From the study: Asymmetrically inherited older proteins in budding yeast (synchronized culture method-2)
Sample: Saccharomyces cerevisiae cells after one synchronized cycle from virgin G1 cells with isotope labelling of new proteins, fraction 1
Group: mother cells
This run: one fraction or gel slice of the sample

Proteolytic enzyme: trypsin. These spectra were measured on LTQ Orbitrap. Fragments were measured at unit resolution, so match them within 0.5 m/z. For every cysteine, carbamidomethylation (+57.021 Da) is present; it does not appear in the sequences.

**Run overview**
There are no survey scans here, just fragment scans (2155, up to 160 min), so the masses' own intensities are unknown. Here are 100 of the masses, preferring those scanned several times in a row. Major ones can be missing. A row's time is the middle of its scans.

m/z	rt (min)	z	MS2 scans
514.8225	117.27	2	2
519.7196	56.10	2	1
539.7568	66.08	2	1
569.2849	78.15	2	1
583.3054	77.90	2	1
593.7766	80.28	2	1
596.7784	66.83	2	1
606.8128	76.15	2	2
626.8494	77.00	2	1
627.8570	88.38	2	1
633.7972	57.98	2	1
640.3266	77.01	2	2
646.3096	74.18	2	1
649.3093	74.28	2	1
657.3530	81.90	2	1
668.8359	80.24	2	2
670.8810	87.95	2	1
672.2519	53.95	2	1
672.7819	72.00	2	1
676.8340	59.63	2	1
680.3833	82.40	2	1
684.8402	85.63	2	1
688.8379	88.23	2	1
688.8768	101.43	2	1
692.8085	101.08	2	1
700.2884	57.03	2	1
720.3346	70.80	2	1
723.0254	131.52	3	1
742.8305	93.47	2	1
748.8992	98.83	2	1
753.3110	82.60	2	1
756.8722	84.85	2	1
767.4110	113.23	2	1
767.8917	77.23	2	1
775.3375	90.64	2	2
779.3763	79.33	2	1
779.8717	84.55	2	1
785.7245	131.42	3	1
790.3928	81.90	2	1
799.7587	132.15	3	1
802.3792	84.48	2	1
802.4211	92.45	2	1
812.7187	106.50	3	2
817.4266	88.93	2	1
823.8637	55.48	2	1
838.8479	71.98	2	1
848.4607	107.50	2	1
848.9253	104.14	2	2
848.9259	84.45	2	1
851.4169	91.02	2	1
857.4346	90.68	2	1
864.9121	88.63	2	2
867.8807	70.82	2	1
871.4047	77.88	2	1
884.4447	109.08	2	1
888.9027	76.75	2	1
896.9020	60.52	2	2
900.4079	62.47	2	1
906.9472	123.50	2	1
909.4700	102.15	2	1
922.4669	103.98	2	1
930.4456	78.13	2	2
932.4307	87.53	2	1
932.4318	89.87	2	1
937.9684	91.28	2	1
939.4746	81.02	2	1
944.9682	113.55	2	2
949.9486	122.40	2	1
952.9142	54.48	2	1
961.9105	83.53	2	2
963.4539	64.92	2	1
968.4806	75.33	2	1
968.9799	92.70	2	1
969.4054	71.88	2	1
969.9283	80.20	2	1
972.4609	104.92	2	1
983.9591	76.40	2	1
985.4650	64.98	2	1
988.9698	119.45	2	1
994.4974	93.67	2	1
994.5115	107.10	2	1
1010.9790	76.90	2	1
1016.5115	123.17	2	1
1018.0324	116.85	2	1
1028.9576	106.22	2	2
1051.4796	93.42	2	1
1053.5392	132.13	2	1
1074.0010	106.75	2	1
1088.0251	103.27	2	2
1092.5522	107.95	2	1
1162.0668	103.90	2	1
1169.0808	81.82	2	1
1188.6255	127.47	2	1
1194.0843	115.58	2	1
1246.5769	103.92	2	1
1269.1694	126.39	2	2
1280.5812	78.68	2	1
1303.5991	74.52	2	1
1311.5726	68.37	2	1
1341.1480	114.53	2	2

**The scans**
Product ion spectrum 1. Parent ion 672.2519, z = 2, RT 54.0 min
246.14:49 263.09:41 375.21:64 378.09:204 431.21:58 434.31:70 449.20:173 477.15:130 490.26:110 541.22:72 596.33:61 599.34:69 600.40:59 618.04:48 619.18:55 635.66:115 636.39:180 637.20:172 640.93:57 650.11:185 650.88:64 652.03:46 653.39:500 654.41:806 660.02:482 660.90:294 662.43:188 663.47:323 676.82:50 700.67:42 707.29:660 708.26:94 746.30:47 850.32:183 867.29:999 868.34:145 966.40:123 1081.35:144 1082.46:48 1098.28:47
Matches:
1) FDDVCGCDEAR | 99%
From: Mitochondrial inner membrane i-AAA protease supercomplex subunit YME1 (YME1, P32795)
Peak annotations: y(2) (246.14), b(2) (263.09), y(3) (375.21), b(3) (378.09), y(7)^2 (434.31), a(4) (449.20), b(4) (477.15), y(4) (490.26), y(9)^2 (541.22), b(5)-18 (619.18), y(5) (650.11), precursor-18^2 (663.47), y(6) (707.29), y(6) 13C (708.26), y(7)-17 (850.32), y(7) (867.29), y(7) 13C (868.34), y(8) (966.40), y(9) (1081.35), y(9) 13C (1082.46), b(9) (1098.28)

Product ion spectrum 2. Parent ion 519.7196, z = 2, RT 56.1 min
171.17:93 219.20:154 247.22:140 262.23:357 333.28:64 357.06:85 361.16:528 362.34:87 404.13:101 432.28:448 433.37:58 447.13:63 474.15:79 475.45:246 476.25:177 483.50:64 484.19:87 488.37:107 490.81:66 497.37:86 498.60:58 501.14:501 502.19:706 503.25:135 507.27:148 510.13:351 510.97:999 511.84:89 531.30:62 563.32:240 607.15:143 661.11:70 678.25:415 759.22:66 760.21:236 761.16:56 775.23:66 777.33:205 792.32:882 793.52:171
Matches:
1) DMNDMAVSR | 99%
From: ATPase GET3 (GET3, Q12154)
Peak annotations: a(2) (219.20), b(2) (247.22), y(2) (262.23), a(3) (333.28), b(3) or y(3) (361.16), y(4) (432.28), y(4) 13C (433.37), precursor-18^2 (510.97), y(5) (563.32), b(5) (607.15), y(6) or b(6) (678.25), b(7)-18 (759.22), b(7)-17 (760.21), b(7)-17 13C (761.16), y(7)-17 (775.23), b(7) (777.33), y(7) (792.32)

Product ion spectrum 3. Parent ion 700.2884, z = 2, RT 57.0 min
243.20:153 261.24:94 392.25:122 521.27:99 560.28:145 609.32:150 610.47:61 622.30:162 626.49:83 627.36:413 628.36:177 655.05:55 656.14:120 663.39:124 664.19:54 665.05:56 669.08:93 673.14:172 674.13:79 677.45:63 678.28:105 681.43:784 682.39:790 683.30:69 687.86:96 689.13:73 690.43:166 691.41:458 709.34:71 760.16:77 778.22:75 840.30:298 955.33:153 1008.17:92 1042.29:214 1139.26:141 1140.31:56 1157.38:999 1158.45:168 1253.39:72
Matches:
1) IEDSDMSTEMNK | 99%
From: RNA polymerase-associated protein CTR9 (CTR9, P89105)
Peak annotations: b(2) (243.20), y(2) (261.24), y(3) (392.25), y(4) (521.27), b(5) (560.28), y(5) (622.30), b(6)-18 (673.14), b(6)-18 13C (674.13), precursor-18^2 (691.41), y(6) (709.34), b(7)-18 (760.16), b(7) (778.22), y(7) (840.30), y(8) (955.33), b(9) (1008.17), y(9) (1042.29), b(10) (1139.26), b(10) 13C (1140.31), y(10) (1157.38), y(10) 13C (1158.45), b(11) (1253.39)

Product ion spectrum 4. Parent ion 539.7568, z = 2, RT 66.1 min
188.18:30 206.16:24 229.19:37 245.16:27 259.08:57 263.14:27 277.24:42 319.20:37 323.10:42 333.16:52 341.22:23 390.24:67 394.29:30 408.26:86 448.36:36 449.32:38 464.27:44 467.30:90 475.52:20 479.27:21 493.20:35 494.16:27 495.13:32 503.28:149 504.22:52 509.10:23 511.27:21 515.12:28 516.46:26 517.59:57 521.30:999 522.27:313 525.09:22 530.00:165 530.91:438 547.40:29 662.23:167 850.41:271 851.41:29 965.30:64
Matches:
1) IDGMDVDSVK | 99%
From: DNA-directed RNA polymerase III subunit RPC3 (RPC82, P32349)
Peak annotations: y(3) (333.16), y(4) (448.36), precursor-18^2 (530.91), y(5) (547.40), y(6) (662.23), y(8) (850.41), y(8) 13C (851.41), y(9) (965.30)

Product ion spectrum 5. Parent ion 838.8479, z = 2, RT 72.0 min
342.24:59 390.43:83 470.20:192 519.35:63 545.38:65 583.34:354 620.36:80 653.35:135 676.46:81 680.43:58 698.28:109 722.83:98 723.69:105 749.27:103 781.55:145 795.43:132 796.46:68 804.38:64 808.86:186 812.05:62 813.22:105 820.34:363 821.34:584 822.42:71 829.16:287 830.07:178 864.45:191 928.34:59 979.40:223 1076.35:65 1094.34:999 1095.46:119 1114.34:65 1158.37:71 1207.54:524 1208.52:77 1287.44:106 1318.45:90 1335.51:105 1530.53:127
Matches:
1) DPEQIDDDETEGWK | 99%
From: Mitochondrial import inner membrane translocase subunit TIM44 (TIM44, Q01852)
Peak annotations: b(3) (342.24), b(4) (470.20), y(4) (519.35), b(5) (583.34), y(5) (620.36), b(6)-18 (680.43), b(6) (698.28), y(6) (749.27), y(13)^2 (781.55), b(7)-18 (795.43), b(7)-18 13C (796.46), b(7) (813.22), y(7) (864.45), b(8) (928.34), y(8) (979.40), y(9)-18 (1076.35), y(9) (1094.34), y(9) 13C (1095.46), b(10) (1158.37), y(10) (1207.54), y(10) 13C (1208.52), b(11) (1287.44), y(11)-17 (1318.45), y(11) (1335.51), b(13) (1530.53)

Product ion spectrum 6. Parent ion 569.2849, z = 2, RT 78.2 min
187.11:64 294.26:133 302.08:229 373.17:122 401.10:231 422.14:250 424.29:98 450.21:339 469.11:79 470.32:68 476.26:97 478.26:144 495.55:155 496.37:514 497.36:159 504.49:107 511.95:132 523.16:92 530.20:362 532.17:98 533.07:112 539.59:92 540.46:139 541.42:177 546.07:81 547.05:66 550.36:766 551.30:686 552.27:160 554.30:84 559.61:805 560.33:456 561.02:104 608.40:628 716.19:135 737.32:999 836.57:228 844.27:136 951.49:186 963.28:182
Matches:
1) DADVEWQLR[Label:13C(6)] | 99%
From: U3 small nucleolar ribonucleoprotein protein IMP4 (IMP4, P53941)
Peak annotations: b(2) (187.11), y(2) (294.26), b(3) (302.08), a(4) (373.17), b(4) (401.10), y(3) (422.14), y(7)^2 (476.26), y(8)^2 (511.95), b(5) (530.20), precursor-18^2 (560.33), y(4) (608.40), b(6) (716.19), y(5) (737.32), y(6) (836.57), b(7) (844.27), y(7) (951.49)

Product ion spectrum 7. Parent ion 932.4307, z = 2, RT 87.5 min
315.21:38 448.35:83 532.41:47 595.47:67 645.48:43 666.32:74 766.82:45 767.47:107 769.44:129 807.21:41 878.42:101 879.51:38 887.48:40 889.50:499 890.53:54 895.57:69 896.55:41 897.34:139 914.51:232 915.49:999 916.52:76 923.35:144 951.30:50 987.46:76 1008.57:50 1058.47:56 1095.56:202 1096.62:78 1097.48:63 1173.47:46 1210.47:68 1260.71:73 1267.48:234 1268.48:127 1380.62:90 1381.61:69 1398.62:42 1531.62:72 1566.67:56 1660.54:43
Matches:
1) APEGELGDSLQTAFDEGK | 99%
From: Eukaryotic translation initiation factor 5A-1 (HYP2, P23301)
Peak annotations: y(3)-18 (315.21), y(4) (448.35), y(5) (595.47), y(6) (666.32), y(7) (767.47), b(8) (769.44), y(8)-17 (878.42), y(8)-17 13C (879.51), y(8) (895.57), y(8) 13C (896.55), y(17)^2 (897.34), precursor-18^2 (923.35), b(10)-18 (951.30), y(9) (1008.57), y(10) (1095.56), y(10) 13C (1096.62), y(11) (1210.47), y(12) (1267.48), y(12) 13C (1268.48), y(13) (1380.62), y(13) 13C (1381.61), b(14)-18 (1398.62), b(15) (1531.62), y(15) (1566.67), b(16) (1660.54)

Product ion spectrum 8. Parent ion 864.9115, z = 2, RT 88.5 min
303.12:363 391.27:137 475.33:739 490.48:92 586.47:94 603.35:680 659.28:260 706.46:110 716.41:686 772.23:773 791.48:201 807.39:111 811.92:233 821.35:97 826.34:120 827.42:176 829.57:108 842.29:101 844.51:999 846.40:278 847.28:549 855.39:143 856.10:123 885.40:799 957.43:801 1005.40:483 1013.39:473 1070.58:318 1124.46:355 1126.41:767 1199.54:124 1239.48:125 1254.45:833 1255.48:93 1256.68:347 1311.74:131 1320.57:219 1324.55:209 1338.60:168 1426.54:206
Matches:
1) DPEMGEIIQLQGDQR | 99%
From: Eukaryotic translation initiation factor eIF-1 (SUI1, P32911)
Peak annotations: y(2) (303.12), y(4) (475.33), y(5) (603.35), b(6) (659.28), y(6) (716.41), b(7) (772.23), y(14)^2 (807.39), y(7)-18 (826.34), y(7)-17 (827.42), y(7) (844.51), precursor-18^2 (856.10), b(8) (885.40), y(8) (957.43), b(9) (1013.39), y(9) (1070.58), b(10) (1126.41), y(10) (1199.54), y(11)-17 (1239.48), b(11) (1254.45), b(11) 13C (1255.48), y(11) (1256.68), b(12) (1311.74), b(13) (1426.54)

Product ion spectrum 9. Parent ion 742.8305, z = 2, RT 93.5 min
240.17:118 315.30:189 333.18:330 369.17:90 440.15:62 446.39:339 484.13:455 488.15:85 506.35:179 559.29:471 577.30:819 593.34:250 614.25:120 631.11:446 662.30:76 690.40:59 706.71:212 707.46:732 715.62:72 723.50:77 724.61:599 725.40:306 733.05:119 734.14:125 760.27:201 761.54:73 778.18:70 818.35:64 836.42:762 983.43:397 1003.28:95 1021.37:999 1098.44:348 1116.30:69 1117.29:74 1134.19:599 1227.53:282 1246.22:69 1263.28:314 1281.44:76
Matches:
1) EQEDFENFLEGK | 99%
From: Uncharacterized protein MRP8 (MRP8, P35719)
Peak annotations: b(2)-18 (240.17), y(3)-18 (315.30), y(3) (333.18), b(3)-18 (369.17), y(4) (446.39), b(4)-18 (484.13), y(5) (593.34), y(10)^2 (614.25), y(6)-17 (690.40), y(6) (707.46), precursor-18^2 (734.14), b(6)-18 (760.27), b(6) (778.18), y(7)-18 (818.35), y(7) (836.42), y(8) (983.43), b(8)-18 (1021.37), y(9) (1098.44), y(10) (1227.53), b(10) (1281.44)

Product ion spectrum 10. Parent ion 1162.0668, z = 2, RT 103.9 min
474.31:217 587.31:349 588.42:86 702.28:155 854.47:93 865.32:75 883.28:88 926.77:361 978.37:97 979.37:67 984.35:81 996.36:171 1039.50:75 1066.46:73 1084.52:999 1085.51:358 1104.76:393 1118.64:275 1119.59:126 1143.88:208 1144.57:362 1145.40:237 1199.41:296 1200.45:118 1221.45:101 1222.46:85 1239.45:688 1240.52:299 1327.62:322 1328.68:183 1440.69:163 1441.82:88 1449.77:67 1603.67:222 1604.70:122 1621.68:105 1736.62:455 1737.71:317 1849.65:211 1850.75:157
Matches:
1) DLQDTFYIKDPLTADLPDDK | 99%
From: Phenylalanine--tRNA ligase alpha subunit (FRS2, P15625)
Peak annotations: y(4) (474.31), y(5) (587.31), y(5) 13C (588.42), y(6) or b(6)-18 (702.28), b(7)-18 (865.32), b(7) (883.28), y(16)^2 (926.77), b(8)-18 (978.37), y(17)^2 (984.35), b(8) (996.36), y(10)-18 (1066.46), y(10) (1084.52), y(10) 13C (1085.51), y(19)^2 (1104.76), y(11) (1199.41), y(11) 13C (1200.45), b(10)-18 (1221.45), b(10) (1239.45), b(10) 13C (1240.52), y(12) (1327.62), y(12) 13C (1328.68), y(13) (1440.69), y(13) 13C (1441.82), b(12) (1449.77), y(14) (1603.67), b(14) (1621.68), b(15) (1736.62), b(15) 13C (1737.71), b(16) (1849.65), b(16) 13C (1850.75)

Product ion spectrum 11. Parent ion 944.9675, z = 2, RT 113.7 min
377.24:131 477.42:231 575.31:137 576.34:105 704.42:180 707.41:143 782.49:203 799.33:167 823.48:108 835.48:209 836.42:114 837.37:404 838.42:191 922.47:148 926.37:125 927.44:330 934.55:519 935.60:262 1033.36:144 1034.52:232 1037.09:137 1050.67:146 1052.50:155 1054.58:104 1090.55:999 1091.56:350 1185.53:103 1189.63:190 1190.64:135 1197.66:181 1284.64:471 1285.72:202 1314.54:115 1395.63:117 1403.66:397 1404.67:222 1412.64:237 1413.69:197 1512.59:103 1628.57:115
Matches:
1) LNEDDLVGVVQMVTDNK | 99%
From: Transcription initiation factor TFIID subunit 14 (TAF14, P35189)
Peak annotations: y(4) (477.42), y(6) (707.41), b(7)-17 (782.49), b(7) (799.33), y(7) (835.48), y(7) 13C (836.42), y(8) (934.55), y(8) 13C (935.60), y(9) (1033.36), b(10) (1054.58), y(10) (1090.55), y(10) 13C (1091.56), y(11) (1189.63), y(11) 13C (1190.64), b(13)-17 (1395.63), b(13) (1412.64), b(13) 13C (1413.69), b(15) (1628.57)

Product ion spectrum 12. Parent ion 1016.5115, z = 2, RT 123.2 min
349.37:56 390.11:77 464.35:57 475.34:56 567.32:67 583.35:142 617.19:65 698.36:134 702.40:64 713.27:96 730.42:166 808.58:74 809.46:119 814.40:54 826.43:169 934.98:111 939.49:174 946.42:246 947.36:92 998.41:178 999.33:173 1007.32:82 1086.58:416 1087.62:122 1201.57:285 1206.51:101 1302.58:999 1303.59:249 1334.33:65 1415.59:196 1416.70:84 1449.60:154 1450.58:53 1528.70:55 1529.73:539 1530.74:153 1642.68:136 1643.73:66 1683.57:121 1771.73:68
Matches:
1) YPEINITDFIQDLDTTK[Label:13C(6)] | 99%
From: DNA ligase 1 (CDC9, P04819)
Peak annotations: b(3) (390.11), a(4) (475.34), y(5) (583.35), b(5) (617.19), y(6) (698.36), a(6) (702.40), b(6)-17 (713.27), b(6) (730.42), y(7)-17 (809.46), b(7)-17 (814.40), y(7) (826.43), y(16)^2 (934.98), y(8) (939.49), b(8) (946.42), b(8) 13C (947.36), precursor-18^2 (1007.32), y(9) (1086.58), y(9) 13C (1087.62), y(10) (1201.57), b(10) (1206.51), y(11) (1302.58), y(11) 13C (1303.59), y(12) (1415.59), y(12) 13C (1416.70), b(12) (1449.60), b(12) 13C (1450.58), y(13) (1529.73), y(13) 13C (1530.74), y(14) (1642.68), y(14) 13C (1643.73), y(15) (1771.73)

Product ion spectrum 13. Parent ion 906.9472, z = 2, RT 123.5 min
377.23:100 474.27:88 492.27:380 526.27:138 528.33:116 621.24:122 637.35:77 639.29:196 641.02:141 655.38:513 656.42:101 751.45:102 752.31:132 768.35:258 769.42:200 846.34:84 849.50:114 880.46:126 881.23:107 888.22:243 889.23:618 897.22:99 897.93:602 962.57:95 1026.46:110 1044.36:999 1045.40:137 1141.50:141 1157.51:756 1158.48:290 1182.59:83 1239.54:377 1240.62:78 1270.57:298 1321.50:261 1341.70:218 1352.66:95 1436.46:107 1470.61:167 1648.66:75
Matches:
1) QDVEALIEFIYDTEK | 99%
From: Fatty acid synthase subunit alpha (FAS2, P19097)
Peak annotations: y(3) (377.23), y(4)-18 (474.27), y(4) (492.27), b(5)-17 (526.27), y(5)-18 (637.35), b(6)-17 (639.29), y(5) (655.38), b(7)-18 or y(6)-17 (751.45), b(7)-17 (752.31), y(6) (768.35), b(8)-18 (880.46), precursor-18^2 (897.93), y(8)-18 (1026.46), y(8) (1044.36), b(10)-17 (1141.50), y(9) (1157.51), y(10) (1270.57), b(11) (1321.50), y(11) (1341.70), b(12) (1436.46), y(12) (1470.61), b(14)-18 (1648.66)

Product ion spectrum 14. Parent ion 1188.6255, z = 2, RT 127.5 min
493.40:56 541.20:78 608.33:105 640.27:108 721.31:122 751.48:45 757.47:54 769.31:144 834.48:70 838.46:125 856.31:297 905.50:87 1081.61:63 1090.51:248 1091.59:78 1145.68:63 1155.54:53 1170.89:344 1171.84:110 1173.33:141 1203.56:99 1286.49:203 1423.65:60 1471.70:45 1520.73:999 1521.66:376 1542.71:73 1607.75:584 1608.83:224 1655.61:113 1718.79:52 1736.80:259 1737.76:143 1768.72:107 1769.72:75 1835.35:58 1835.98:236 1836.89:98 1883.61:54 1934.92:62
Matches:
1) DVGVAVVESPGYLGQALLDQFAK | 99%
From: Succinate--CoA ligase [ADP-forming] subunit alpha, mitochondrial (LSC1, P53598)
Peak annotations: b(6) (541.20), y(5) (608.33), b(7) (640.27), y(6) (721.31), b(8)-18 (751.48), b(8) (769.31), y(7) (834.48), b(9)-18 (838.46), b(9) (856.31), y(8) (905.50), y(21)^2 (1081.61), y(10) (1090.51), y(10) 13C (1091.59), b(12)-18 (1155.54), y(11) (1203.56), b(13) (1286.49), y(13) (1423.65), b(15) (1471.70), y(14) (1520.73), y(14) 13C (1521.66), b(16) (1542.71), y(15) (1607.75), y(15) 13C (1608.83), y(16)-18 (1718.79), y(16) (1736.80), y(16) 13C (1737.76), b(18) (1768.72), b(18) 13C (1769.72), y(17) (1835.98), y(17) 13C (1836.89), y(18) (1934.92)

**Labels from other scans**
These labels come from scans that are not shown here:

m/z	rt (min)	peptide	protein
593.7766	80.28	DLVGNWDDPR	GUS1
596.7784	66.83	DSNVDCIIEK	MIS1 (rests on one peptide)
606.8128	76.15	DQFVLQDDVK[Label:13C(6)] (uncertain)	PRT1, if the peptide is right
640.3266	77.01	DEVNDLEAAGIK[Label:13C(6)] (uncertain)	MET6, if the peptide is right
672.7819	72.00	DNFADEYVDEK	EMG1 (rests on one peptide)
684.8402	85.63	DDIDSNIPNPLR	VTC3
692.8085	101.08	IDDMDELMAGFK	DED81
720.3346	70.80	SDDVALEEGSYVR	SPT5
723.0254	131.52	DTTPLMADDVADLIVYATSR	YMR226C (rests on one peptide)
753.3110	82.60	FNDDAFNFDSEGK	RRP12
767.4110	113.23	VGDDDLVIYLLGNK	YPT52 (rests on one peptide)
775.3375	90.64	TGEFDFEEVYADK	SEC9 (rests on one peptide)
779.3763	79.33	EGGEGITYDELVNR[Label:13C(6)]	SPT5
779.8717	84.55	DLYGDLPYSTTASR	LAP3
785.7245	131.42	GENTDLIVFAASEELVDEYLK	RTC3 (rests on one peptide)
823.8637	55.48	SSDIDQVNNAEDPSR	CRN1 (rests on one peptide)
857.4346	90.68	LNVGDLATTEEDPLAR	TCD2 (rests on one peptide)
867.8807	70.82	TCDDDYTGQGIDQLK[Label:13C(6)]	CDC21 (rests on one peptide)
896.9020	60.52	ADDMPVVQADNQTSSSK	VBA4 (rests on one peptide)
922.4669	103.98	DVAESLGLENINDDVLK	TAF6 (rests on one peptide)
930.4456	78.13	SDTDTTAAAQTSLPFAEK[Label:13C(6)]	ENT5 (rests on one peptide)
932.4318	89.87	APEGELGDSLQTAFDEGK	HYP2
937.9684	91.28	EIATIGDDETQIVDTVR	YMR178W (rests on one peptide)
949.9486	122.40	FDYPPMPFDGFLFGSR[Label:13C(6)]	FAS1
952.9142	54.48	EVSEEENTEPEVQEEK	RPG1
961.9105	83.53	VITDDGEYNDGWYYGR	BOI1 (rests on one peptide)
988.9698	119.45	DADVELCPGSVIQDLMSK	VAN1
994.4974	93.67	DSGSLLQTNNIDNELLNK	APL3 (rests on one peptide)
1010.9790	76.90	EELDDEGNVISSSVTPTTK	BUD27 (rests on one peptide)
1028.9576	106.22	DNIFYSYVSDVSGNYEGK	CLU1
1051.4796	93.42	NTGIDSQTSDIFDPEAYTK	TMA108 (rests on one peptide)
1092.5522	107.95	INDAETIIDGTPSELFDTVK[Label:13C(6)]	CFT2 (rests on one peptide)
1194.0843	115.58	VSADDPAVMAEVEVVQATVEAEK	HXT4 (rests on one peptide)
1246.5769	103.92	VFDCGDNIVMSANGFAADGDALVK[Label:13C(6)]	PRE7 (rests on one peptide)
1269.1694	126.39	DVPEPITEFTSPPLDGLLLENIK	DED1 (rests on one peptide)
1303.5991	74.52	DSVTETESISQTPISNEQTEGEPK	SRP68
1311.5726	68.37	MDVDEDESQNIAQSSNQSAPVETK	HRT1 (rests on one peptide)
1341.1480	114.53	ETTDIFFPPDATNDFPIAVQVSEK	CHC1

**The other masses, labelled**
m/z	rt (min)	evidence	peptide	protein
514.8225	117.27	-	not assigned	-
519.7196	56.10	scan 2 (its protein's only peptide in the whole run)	DMNDMAVSR	GET3 (rests on one peptide)
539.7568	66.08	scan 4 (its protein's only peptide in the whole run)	IDGMDVDSVK	RPC82 (rests on one peptide)
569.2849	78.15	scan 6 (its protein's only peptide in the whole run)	DADVEWQLR[Label:13C(6)]	IMP4 (rests on one peptide)
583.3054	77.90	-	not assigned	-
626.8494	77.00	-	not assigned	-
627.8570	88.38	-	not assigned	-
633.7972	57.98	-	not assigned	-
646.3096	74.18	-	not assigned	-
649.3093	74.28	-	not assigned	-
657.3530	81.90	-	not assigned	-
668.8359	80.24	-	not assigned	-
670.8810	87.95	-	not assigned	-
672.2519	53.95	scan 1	FDDVCGCDEAR	YME1
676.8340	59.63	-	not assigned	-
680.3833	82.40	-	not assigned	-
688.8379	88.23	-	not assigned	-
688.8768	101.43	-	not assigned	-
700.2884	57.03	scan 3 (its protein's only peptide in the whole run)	IEDSDMSTEMNK	CTR9 (rests on one peptide)
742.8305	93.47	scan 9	EQEDFENFLEGK	MRP8
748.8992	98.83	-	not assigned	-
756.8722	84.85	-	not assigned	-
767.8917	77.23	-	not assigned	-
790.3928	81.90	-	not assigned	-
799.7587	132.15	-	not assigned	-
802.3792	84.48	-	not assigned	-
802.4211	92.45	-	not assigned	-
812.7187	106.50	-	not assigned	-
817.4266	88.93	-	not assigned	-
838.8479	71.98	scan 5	DPEQIDDDETEGWK	TIM44
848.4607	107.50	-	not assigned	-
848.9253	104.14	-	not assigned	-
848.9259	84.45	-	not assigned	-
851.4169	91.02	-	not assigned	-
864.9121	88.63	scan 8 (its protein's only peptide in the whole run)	DPEMGEIIQLQGDQR	SUI1 (rests on one peptide)
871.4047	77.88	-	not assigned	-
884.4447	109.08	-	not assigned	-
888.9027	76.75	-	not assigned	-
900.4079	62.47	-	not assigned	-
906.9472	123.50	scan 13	QDVEALIEFIYDTEK	FAS2
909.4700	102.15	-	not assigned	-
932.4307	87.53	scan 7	APEGELGDSLQTAFDEGK	HYP2
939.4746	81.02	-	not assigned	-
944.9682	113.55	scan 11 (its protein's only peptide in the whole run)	LNEDDLVGVVQMVTDNK	TAF14 (rests on one peptide)
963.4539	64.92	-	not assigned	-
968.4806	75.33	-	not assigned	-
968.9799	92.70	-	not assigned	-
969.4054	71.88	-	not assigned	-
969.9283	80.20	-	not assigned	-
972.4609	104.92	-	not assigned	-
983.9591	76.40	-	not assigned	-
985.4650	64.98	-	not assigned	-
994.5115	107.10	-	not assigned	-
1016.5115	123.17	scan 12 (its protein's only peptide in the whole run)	YPEINITDFIQDLDTTK[Label:13C(6)]	CDC9 (rests on one peptide)
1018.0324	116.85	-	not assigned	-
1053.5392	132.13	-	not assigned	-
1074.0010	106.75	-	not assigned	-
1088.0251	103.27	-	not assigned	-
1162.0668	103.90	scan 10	DLQDTFYIKDPLTADLPDDK	FRS2
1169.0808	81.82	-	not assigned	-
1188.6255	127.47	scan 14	DVGVAVVESPGYLGQALLDQFAK	LSC1
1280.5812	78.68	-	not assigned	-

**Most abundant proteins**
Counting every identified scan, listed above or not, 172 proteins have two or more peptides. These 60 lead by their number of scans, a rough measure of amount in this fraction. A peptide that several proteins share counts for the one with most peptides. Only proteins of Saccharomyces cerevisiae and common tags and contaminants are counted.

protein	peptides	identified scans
Enolase 2 (ENO2, P00925) (or a close relative)	3	38
Pyruvate kinase 1 (CDC19, P00549)	3	34
Elongation factor 2 (EFT1, P32324)	2	17
Phosphoglycerate kinase (PGK1, P00560)	4	11
Small ribosomal subunit protein uS4B (RPS9B, P05755)	2	10
Large ribosomal subunit protein uL3 (RPL3, P14126)	3	8
Ribosome-associated molecular chaperone SSB2 (SSB2, P40150) (or a close relative)	5	7
ATP-dependent molecular chaperone HSC82 (HSC82, P15108)	5	7
Asparagine--tRNA ligase, cytoplasmic (DED81, P38707)	3	7
Import motor subunit, mitochondrial (SSC1, P0CS90)	3	7
Eukaryotic translation initiation factor 5A-1 (HYP2, P23301)	2	7
Small ribosomal subunit protein RACK1 (ASC1, P38011)	2	7
Fatty acid synthase subunit alpha (FAS2, P19097)	5	6
Fatty acid synthase subunit beta (FAS1, P07149)	5	6
Transcription elongation factor SPT5 (SPT5, P27692)	4	6
Small ribosomal subunit protein uS11A (RPS14A, P06367) (or a close relative)	2	6
Glycogen phosphorylase (GPH1, P06738)	5	5
Isoleucine--tRNA ligase, cytoplasmic (ILS1, P09436)	5	5
Periodic tryptophan protein 1 (PWP1, P21304)	4	5
Ribonucleoside-diphosphate reductase large chain 1 (RNR1, P21524)	4	5
Stress protein DDR48 (DDR48, P18899)	4	5
Malate dehydrogenase, mitochondrial (MDH1, P17505)	4	5
Phosphoglucomutase 2 (PGM2, P37012)	3	5
1,3-beta-glucanosyltransferase GAS1 (GAS1, P22146)	3	5
Ribosome-interacting GTPase 2 (RBG2, P53295)	3	5
Peroxiredoxin TSA1 (TSA1, P34760)	2	5
UBX domain-containing protein 1 (SHP1, P34223)	4	4
Zuotin (ZUO1, P32527)	4	4
Multifunctional protein URA2 (URA2, P07259)	4	4
Glutamate--tRNA ligase, cytoplasmic (GUS1, P46655)	4	4
Acetyl-CoA carboxylase (ACC1, Q00955)	3	4
Plasma membrane ATPase 1 (PMA1, P05030)	3	4
Clathrin heavy chain (CHC1, P22137)	3	4
Homocitrate synthase, mitochondrial (LYS21, Q12122) (or a close relative)	3	4
Uncharacterized protein MRP8 (MRP8, P35719)	3	4
ATP-dependent 6-phosphofructokinase subunit alpha (PFK1, P16861)	3	4
Nucleolar protein 58 (NOP58, Q12499)	3	4
Ubiquitin-activating enzyme E1 1 (UBA1, P22515)	3	4
Vacuolar transporter chaperone 3 complex subunit 3 (VTC3, Q02725)	3	4
Eukaryotic initiation factor 4F subunit p150 (TIF4631, P39935)	3	4
Glutamine--fructose-6-phosphate aminotransferase [isomerizing] (GFA1, P14742)	3	4
Oxysterol-binding protein homolog 4 (KES1, P35844)	2	4
DNA-directed RNA polymerase I subunit RPA190 (RPA190, P10964)	2	4
Acetyl-CoA hydrolase (ACH1, P32316)	2	4
Protein BMH1 (BMH1, P29311)	2	4
Coatomer subunit beta' (SEC27, P41811)	2	4
ATP-dependent RNA helicase eIF4A (TIF1, P10081)	2	4
Eukaryotic translation initiation factor 3 subunit B (PRT1, P06103)	2	4
Hexokinase-1 (HXK1, P04806)	2	4
Transketolase 1 (TKL1, P23254)	2	4
Mitochondrial distribution and morphology protein 38 (MDM38, Q08179)	2	4
Small ribosomal subunit protein eS4B (RPS4B, P0CX36)	2	4
Valine--tRNA ligase, mitochondrial (VAS1, P07806)	2	4
Cofilin (COF1, Q03048)	2	4
Heat shock protein 60, mitochondrial (HSP60, P19882)	3	3
Ribosome-associated complex subunit SSZ1 (SSZ1, P38788)	3	3
Pentafunctional AROM polypeptide (ARO1, P08566)	3	3
Coatomer subunit alpha (COP1, P53622)	3	3
Midasin (MDN1, Q12019)	3	3
V-type proton ATPase subunit E (VMA4, P22203)	3	3